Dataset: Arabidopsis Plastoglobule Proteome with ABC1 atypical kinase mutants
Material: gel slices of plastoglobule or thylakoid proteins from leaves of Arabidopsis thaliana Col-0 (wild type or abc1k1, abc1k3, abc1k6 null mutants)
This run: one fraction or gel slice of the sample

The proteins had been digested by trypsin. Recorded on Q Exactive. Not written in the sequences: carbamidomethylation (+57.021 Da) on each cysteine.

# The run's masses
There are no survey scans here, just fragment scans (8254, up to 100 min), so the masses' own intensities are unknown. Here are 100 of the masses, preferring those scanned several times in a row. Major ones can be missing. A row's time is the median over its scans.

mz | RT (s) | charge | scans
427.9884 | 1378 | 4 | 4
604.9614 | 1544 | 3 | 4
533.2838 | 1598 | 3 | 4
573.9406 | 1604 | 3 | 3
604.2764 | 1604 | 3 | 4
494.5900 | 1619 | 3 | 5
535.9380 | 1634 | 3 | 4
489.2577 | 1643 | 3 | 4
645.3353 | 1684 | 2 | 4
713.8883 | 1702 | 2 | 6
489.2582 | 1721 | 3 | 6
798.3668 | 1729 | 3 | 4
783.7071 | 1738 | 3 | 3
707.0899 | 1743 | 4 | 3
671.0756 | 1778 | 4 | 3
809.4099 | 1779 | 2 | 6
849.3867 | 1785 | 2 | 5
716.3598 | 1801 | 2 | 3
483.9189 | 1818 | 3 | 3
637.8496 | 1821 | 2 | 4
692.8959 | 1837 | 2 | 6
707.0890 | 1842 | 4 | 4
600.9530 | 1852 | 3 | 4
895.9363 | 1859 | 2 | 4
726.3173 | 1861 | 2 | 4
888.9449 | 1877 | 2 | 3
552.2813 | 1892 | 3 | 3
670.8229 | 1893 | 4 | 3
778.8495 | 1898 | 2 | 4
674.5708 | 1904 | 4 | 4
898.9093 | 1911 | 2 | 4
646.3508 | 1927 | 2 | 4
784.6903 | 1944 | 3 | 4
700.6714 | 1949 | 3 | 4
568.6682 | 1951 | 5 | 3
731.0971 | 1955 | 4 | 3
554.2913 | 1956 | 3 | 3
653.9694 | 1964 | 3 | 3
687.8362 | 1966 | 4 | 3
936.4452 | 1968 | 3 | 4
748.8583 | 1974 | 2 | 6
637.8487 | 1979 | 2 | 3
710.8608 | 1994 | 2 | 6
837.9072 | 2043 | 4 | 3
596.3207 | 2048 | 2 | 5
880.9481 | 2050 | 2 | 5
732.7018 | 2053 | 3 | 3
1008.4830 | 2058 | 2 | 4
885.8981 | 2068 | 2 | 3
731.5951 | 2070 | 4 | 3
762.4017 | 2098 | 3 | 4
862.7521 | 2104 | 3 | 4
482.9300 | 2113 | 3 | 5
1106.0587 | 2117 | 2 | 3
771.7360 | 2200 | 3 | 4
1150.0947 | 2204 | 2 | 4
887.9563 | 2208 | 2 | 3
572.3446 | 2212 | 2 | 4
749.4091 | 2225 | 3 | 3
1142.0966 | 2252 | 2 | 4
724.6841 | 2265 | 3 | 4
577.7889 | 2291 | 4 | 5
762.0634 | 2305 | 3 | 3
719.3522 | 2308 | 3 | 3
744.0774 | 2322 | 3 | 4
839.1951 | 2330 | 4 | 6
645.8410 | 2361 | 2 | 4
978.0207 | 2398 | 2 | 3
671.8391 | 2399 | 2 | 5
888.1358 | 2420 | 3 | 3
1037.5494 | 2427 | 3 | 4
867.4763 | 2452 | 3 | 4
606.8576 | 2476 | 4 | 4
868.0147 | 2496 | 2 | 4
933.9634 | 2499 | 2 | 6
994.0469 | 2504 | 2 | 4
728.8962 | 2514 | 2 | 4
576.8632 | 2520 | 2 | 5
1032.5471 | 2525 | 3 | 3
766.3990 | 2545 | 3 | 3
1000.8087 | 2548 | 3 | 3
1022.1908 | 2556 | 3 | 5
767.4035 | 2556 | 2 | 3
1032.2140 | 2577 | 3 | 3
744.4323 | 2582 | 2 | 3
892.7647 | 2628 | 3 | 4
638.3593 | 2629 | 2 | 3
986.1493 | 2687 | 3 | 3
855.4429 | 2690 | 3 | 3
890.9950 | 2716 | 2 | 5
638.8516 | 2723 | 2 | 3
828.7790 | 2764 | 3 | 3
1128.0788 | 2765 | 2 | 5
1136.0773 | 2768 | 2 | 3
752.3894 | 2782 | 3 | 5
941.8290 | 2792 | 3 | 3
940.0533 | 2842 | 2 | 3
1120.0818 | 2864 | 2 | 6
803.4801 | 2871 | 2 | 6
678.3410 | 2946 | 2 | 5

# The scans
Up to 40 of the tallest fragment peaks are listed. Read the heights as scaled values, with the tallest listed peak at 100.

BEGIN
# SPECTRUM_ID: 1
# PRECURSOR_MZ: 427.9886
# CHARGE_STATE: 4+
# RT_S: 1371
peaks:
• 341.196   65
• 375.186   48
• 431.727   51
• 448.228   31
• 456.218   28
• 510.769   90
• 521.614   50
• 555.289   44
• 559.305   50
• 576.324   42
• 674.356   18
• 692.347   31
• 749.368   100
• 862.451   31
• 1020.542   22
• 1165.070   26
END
Ions assigned: y3 341.20, y4 456.22, y5 555.29, y6 692.35, y7 749.37, y7++ 375.19, y8 862.45, y8++ 431.73, y10 1020.54, y10++ 510.77, b5 576.32, b15+++ 521.61, b5-NH3 559.31, PHVN internal 448.23
Peptide call: KPHVNIGTIGHVDHGK
Est. probability: 0.99

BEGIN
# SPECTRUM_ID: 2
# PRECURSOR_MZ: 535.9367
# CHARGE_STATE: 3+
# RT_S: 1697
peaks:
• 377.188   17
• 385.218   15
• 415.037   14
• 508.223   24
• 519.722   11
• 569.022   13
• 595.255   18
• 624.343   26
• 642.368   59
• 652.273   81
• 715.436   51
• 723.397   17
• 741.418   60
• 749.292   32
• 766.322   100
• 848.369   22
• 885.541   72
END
Ions assigned: y4 508.22, y5 595.26, y6 652.27, y7 766.32, b7 741.42, y7-NH3 749.29, y8-NH3 848.37, b6-H2O 624.34
Peptide call: EKLDGVVVNGSMDSR
Est. probability: 0.90

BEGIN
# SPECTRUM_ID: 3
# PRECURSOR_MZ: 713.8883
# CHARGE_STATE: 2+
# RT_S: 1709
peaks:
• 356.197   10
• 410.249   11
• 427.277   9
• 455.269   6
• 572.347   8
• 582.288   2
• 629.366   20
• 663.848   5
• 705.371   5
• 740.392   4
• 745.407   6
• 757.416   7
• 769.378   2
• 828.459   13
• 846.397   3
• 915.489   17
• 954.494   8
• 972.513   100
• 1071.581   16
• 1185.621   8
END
Ions assigned: y6 572.35, y7 629.37, y8 757.42, y9 828.46, y10 915.49, y11 972.51, y12 1071.58, y13 1185.62, b4 356.20, b5 455.27, y8-NH3 740.39, y11-H2O 954.49, b7-NH3 582.29, prec-NH3++ 705.37
Peptide call: LGANVGSAQGPTGLGK
Est. probability: 0.99

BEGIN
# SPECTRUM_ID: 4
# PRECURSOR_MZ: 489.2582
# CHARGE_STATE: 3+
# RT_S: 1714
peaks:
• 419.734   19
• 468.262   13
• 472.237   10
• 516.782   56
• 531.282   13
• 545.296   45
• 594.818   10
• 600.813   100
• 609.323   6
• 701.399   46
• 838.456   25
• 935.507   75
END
Ions assigned: y4 531.28, y6 701.40, y7 838.46, y7++ 419.73, y8 935.51, y8++ 468.26, y9++ 516.78, y10++ 545.30, y11++ 609.32, y11-NH3++ 600.81
Peptide call: TFQGPPHGIQVER
Est. probability: 0.99

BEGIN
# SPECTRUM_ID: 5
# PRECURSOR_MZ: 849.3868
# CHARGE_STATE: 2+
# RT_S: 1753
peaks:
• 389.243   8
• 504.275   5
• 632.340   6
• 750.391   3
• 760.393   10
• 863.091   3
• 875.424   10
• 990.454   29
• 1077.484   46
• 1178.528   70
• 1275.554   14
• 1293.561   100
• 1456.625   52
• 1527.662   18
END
Ions assigned: y4 504.28, y5 632.34, y6 760.39, y7 875.42, y8 990.45, y9 1077.48, y10 1178.53, y11 1293.56, y12 1456.63, y13 1527.66, y11-H2O 1275.55
Peptide call: GLAYDTSDDQQDITR
Est. probability: 0.99

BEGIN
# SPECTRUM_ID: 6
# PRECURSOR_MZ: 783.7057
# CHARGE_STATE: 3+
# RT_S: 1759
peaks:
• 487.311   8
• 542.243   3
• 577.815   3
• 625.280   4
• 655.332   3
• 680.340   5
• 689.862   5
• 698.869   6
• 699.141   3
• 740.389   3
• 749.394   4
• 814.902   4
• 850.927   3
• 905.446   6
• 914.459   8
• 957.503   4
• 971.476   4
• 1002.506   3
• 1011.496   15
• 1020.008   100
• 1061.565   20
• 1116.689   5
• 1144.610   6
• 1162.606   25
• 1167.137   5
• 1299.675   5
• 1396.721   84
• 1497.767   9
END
Ions assigned: y4 487.31, y10 1061.57, y11 1162.61, y12 1299.68, y13 1396.72, y13++ 698.87, y14 1497.77, y14++ 749.39, y15++ 814.90, y17++ 914.46, y18++ 971.48, y19++ 1020.01, y19+++ 680.34, y9-NH3 957.50, y11-H2O 1144.61, y13-H2O++ 689.86, y14-H2O++ 740.39, y17-H2O++ 905.45, y19-NH3++ 1011.50, PNQAM internal 542.24
Peptide call: YM[+15.9949]PNQAMTPHTSGTTIDAQLR
Est. probability: 0.90

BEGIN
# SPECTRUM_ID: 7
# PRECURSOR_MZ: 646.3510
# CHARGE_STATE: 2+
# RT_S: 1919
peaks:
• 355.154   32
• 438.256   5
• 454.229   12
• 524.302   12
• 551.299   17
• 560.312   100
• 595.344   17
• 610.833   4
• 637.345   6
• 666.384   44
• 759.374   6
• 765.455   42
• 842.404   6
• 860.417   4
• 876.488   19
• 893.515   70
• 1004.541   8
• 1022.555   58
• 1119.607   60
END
Ions assigned: y4 524.30, y5 595.34, y6 666.38, y7 765.46, y8 893.52, y9 1022.56, y10 1119.61, y10++ 560.31, y11++ 610.83, y8-NH3 876.49, y8-H2O++ 438.26, y9-H2O 1004.54, y10-H2O++ 551.30, prec-H2O++ 637.35, PEQV internal 454.23
Peptide call: ATPEQVAAYTLK
Est. probability: 0.99

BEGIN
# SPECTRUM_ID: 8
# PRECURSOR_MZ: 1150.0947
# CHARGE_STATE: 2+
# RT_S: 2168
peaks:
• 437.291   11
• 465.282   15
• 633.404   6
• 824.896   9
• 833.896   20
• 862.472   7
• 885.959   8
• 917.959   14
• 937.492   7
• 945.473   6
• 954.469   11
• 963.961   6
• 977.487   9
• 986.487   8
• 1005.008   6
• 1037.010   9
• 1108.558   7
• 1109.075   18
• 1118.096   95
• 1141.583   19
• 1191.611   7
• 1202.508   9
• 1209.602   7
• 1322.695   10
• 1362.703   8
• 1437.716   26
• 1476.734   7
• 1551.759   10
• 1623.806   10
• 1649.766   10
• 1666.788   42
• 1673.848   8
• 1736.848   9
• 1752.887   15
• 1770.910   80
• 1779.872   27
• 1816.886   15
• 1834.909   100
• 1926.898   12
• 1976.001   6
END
Ions assigned: y5 633.40, y7 862.47, y12 1362.70, y13 1476.73, y14 1623.81, y16 1834.91, y16++ 917.96, y17++ 986.49, y18++ 1037.01, b4 465.28, b8 937.49, b10 1108.56, b11 1209.60, b12 1322.70, b13 1437.72, b14 1551.76, b15 1666.79, b15++ 833.90, b16 1779.87, b17 1926.90, b17++ 963.96, y15-CH4SO 1673.85, y16-CH4SO 1770.91, y16-H2O 1816.89, y16-CH4SO++ 885.96, y18-CH4SO++ 1005.01, b15-NH3 1649.77, b15-H2O++ 824.90, b18-CH4SO 1976.00, a4 437.29, prec-CH4SO++ 1118.10, prec-NH3++ 1141.58
Peptide call: IITHPNFNGNTLDNDIM[+15.9949]LIK
Est. probability: 0.99

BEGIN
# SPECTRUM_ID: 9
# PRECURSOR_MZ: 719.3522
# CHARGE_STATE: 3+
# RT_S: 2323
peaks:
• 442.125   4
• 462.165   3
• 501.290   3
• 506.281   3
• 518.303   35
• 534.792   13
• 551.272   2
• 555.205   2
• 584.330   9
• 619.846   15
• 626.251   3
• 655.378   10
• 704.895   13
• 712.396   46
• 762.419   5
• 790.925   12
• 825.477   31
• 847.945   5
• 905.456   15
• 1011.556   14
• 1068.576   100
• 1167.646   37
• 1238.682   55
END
Ions assigned: y4 518.30, y5 655.38, y6 712.40, y7 825.48, y8 1011.56, y8++ 506.28, y9 1068.58, y9++ 534.79, y10 1167.65, y10++ 584.33, y11 1238.68, y11++ 619.85, y13++ 704.90, y14++ 762.42, y15++ 790.93, y16++ 847.95, y17++ 905.46, b5 462.17, y4-NH3 501.29
Peptide call: AGSMDNGDGIAVGWLGHPVFR
Est. probability: 0.99

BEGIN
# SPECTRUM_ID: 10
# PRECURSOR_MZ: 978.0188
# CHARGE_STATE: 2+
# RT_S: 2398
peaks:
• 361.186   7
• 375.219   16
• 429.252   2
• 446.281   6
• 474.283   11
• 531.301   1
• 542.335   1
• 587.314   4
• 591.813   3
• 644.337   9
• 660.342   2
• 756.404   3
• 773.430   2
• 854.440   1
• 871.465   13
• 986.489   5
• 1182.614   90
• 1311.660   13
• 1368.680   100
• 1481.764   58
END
Ions assigned: y5 587.31, y6 644.34, y8 871.47, y9 986.49, y11 1182.61, y11++ 591.81, y12 1311.66, y13 1368.68, y14 1481.76, b7 773.43, y8-NH3 854.44, FNV internal 361.19
Peptide call: IFNVLGEPVDNLGPVDTR
Est. probability: 0.90

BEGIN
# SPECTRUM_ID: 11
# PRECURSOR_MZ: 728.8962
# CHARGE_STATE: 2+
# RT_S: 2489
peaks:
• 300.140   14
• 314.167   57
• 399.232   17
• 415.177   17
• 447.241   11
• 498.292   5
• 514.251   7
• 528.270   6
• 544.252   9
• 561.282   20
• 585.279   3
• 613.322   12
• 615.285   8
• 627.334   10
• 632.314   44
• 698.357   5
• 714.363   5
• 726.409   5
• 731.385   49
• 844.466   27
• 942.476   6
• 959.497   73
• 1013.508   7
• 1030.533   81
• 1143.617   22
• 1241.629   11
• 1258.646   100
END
Ions assigned: y3 447.24, y4 561.28, y5 632.31, y6 731.39, y7 844.47, y8 959.50, y9 1030.53, y10 1143.62, y11 1258.65, b3 314.17, b5 498.29, b6 613.32, b7 726.41, y4-NH3 544.25, y5-NH3 615.29, y6-NH3 714.36, y8-NH3 942.48, y9-NH3 1013.51, y11-NH3 1241.63
Peptide call: VVDLADIVANNWK
Est. probability: 0.99

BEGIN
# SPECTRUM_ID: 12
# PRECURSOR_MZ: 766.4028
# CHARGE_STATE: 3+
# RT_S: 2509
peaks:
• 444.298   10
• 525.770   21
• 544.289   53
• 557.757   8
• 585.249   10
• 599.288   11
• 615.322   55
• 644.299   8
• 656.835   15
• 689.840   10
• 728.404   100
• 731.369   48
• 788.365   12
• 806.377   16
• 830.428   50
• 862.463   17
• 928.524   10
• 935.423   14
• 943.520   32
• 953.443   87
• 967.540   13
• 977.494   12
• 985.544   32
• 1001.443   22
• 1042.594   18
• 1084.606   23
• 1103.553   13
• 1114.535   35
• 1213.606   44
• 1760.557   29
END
Ions assigned: y5 544.29, y6 615.32, y7 728.40, y9 928.52, y10 985.54, y11 1084.61, b10 1001.44, b11 1114.54, b12 1213.61, y10-H2O 967.54, PSEVGD internal 585.25
Peptide call: TSLDPSEVGDIVVGTVIAPGSQR
Est. probability: 0.90

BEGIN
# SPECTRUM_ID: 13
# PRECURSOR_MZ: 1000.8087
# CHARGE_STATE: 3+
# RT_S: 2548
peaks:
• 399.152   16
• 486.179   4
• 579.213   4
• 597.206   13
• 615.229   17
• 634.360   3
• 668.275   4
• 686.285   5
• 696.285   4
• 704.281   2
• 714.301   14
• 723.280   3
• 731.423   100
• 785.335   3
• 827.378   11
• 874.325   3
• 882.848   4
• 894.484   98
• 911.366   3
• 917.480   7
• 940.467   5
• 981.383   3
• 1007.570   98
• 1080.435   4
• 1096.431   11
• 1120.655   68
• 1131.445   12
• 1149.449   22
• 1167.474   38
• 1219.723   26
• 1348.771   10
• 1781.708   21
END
Ions assigned: y5 634.36, y6 731.42, y7 894.48, y8 1007.57, y9 1120.66, y10 1219.72, y11 1348.77, y16++ 917.48, b4 579.21, b6 723.28, b8 911.37, b10 1096.43, b11 1167.47, b17 1781.71, b11-H2O 1149.45, PGED internal 399.15, PGEDSE internal 615.23
Peptide call: WNYDGSSTGQAPGEDSEVILYPQAIFR
Est. probability: 0.90

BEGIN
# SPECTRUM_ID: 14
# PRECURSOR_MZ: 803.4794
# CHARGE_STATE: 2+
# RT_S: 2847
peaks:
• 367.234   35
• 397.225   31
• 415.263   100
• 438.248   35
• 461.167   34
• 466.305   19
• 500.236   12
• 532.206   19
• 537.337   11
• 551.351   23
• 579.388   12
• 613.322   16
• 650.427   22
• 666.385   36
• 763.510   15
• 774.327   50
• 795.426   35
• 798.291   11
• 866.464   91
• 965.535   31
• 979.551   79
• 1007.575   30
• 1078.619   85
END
Ions assigned: y4 415.26, b4 367.23, b5 466.31, b6 579.39, b7 650.43, b8 763.51, b10 1007.58, b11 1078.62
Peptide call: VLPGVIALDEAIPVTV
Est. probability: 0.99

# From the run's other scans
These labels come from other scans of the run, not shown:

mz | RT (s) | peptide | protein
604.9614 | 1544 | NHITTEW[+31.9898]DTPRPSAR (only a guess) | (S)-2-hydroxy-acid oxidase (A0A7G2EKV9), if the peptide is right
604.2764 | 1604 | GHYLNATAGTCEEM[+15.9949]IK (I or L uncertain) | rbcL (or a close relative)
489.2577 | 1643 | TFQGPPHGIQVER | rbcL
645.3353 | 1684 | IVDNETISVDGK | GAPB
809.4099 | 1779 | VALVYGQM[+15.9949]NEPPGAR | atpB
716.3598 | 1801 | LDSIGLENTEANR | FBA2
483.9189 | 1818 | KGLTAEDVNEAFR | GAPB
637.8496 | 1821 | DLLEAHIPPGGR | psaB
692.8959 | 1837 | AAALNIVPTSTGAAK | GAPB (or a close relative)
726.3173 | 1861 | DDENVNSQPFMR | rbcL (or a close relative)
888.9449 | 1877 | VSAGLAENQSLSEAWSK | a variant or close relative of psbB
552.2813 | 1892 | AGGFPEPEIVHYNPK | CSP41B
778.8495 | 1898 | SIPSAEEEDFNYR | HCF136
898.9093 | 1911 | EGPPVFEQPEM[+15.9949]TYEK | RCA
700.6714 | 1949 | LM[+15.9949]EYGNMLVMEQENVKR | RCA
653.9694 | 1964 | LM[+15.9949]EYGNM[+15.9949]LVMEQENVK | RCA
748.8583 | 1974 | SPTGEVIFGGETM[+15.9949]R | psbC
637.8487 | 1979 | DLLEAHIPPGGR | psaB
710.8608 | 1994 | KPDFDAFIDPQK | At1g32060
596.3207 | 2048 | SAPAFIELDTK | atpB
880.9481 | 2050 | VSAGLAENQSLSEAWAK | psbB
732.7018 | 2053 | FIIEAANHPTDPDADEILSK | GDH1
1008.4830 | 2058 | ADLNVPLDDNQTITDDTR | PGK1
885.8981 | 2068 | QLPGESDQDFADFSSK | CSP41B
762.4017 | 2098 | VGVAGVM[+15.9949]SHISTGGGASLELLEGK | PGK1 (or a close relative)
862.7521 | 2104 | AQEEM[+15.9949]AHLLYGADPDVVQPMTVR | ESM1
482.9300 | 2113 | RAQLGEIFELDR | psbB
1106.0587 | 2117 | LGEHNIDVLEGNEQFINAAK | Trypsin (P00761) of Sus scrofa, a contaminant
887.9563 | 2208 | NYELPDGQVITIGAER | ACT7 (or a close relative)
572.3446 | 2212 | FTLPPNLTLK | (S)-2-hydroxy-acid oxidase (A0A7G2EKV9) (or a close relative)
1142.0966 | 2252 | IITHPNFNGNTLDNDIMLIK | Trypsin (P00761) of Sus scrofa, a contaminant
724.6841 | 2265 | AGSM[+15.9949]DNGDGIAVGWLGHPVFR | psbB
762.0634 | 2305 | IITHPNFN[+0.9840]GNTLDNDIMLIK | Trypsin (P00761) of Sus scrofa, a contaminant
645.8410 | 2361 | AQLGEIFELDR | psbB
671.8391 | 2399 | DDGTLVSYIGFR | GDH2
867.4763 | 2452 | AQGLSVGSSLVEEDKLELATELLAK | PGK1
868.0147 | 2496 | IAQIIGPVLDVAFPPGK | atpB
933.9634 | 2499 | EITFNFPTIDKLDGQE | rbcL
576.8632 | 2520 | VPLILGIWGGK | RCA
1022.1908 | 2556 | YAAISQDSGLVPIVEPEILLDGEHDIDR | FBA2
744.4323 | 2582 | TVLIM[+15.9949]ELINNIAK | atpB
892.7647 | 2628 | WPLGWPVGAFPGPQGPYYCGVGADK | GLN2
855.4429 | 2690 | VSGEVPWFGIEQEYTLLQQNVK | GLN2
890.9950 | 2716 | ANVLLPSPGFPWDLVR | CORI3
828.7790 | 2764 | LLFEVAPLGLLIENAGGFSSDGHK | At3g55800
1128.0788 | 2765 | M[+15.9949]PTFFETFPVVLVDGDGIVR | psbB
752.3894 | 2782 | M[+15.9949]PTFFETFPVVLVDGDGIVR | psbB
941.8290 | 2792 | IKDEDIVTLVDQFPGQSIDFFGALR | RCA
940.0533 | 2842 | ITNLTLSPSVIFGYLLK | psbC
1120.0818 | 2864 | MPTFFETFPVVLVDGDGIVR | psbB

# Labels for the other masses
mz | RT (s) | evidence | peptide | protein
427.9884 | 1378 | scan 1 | KPHVNIGTIGHVDHGK | TUFA
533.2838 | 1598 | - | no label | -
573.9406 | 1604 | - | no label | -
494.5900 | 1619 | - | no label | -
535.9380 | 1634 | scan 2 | EKLDGVVVNGSMDSR | NIFS1
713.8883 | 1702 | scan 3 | LGANVGSAQGPTGLGK | psbC
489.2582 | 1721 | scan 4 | TFQGPPHGIQVER | rbcL
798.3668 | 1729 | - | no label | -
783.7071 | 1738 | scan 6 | YM[+15.9949]PNQAMTPHTSGTTIDAQLR | FDH1
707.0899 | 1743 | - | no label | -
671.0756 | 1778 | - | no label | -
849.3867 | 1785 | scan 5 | GLAYDTSDDQQDITR | RCA
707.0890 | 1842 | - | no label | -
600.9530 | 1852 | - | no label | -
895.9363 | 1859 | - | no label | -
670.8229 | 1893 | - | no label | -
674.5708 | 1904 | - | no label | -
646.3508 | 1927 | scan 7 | ATPEQVAAYTLK | FBA2
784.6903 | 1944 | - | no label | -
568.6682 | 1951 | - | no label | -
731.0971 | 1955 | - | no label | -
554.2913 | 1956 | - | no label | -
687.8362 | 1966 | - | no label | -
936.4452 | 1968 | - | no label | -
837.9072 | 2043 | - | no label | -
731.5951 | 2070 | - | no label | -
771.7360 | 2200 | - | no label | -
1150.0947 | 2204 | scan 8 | IITHPNFNGNTLDNDIM[+15.9949]LIK | Trypsin (P00761) of Sus scrofa, a contaminant
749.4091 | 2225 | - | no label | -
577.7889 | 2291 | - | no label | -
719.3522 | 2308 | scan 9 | AGSMDNGDGIAVGWLGHPVFR | psbB
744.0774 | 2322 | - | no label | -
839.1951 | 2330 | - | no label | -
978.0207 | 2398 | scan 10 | IFNVLGEPVDNLGPVDTR | atpB
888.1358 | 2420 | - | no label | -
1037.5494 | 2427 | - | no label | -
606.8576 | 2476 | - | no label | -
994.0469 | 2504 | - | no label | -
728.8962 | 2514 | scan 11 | VVDLADIVANNWK | GAPA1 (or a close relative)
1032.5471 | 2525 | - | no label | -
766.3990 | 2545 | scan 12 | TSLDPSEVGDIVVGTVIAPGSQR | KAT5
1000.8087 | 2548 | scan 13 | WNYDGSSTGQAPGEDSEVILYPQAIFR | GLN2
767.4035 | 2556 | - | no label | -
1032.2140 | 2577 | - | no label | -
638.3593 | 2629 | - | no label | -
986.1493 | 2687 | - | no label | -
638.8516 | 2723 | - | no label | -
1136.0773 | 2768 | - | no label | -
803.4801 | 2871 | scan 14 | VLPGVIALDEAIPVTV | PGK1
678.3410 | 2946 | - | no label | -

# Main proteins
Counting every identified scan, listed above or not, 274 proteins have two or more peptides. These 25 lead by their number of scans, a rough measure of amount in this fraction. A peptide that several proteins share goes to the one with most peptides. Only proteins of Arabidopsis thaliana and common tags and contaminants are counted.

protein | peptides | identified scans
Trypsin (P00761, Sus scrofa), a common contaminant | 23 | 287
Photosystem II CP47 reaction center protein (psbB, P56777) | 23 | 132
Ribulose bisphosphate carboxylase/oxygenase activase, chloroplastic (RCA, P10896) | 29 | 119
Phosphoglycerate kinase 1, chloroplastic (PGK1, Q9LD57) | 25 | 95
Ribulose bisphosphate carboxylase large chain (rbcL, O03042) | 25 | 93
(S)-2-hydroxy-acid oxidase (AT9943_LOCUS11023, A0A7G2EKV9) | 32 | 76
Photosystem II CP43 reaction center protein (psbC, P56778) | 19 | 68
ATP synthase subunit beta, chloroplastic (atpB, P19366) | 21 | 65
Glyceraldehyde-3-phosphate dehydrogenase GAPB, chloroplastic (GAPB, P25857) | 24 | 59
Phosphoribulokinase, chloroplastic (At1g32060, P25697) | 15 | 58
Glutamine synthetase, chloroplastic/mitochondrial (GLN2, Q43127) | 19 | 56
Fructose-bisphosphate aldolase 2, chloroplastic (FBA2, Q944G9) | 17 | 52
Chloroplast stem-loop binding protein of 41 kDa b, chloroplastic (CSP41B, Q9SA52) | 18 | 48
Glyceraldehyde-3-phosphate dehydrogenase GAPA1, chloroplastic (GAPA1, P25856) | 16 | 48
Photosystem II stability/assembly factor HCF136, chloroplastic (HCF136, O82660) | 16 | 41
Peptidyl-prolyl cis-trans isomerase CYP38, chloroplastic (CYP38, Q9SSA5) | 17 | 38
Aminomethyltransferase, mitochondrial (GDCST, O65396) | 14 | 34
Serine--glyoxylate aminotransferase (AGT1, Q56YA5) | 16 | 31
GDSL esterase/lipase ESM1 (ESM1, Q9LJG3) | 11 | 30
Fructose-1,6-bisphosphatase 1, chloroplastic (CFBP1, P25851) | 16 | 29
Formate dehydrogenase, chloroplastic/mitochondrial (FDH1, Q9S7E4) | 16 | 29
Sedoheptulose-1,7-bisphosphatase, chloroplastic (At3g55800, P46283) | 10 | 29
ATP synthase subunit alpha, chloroplastic (atpA, P56757) | 11 | 28
Photosystem I P700 chlorophyll a apoprotein A2 (psaB, P56767) | 12 | 27
Glycerate dehydrogenase HPR, peroxisomal (HPR, Q9C9W5) | 16 | 25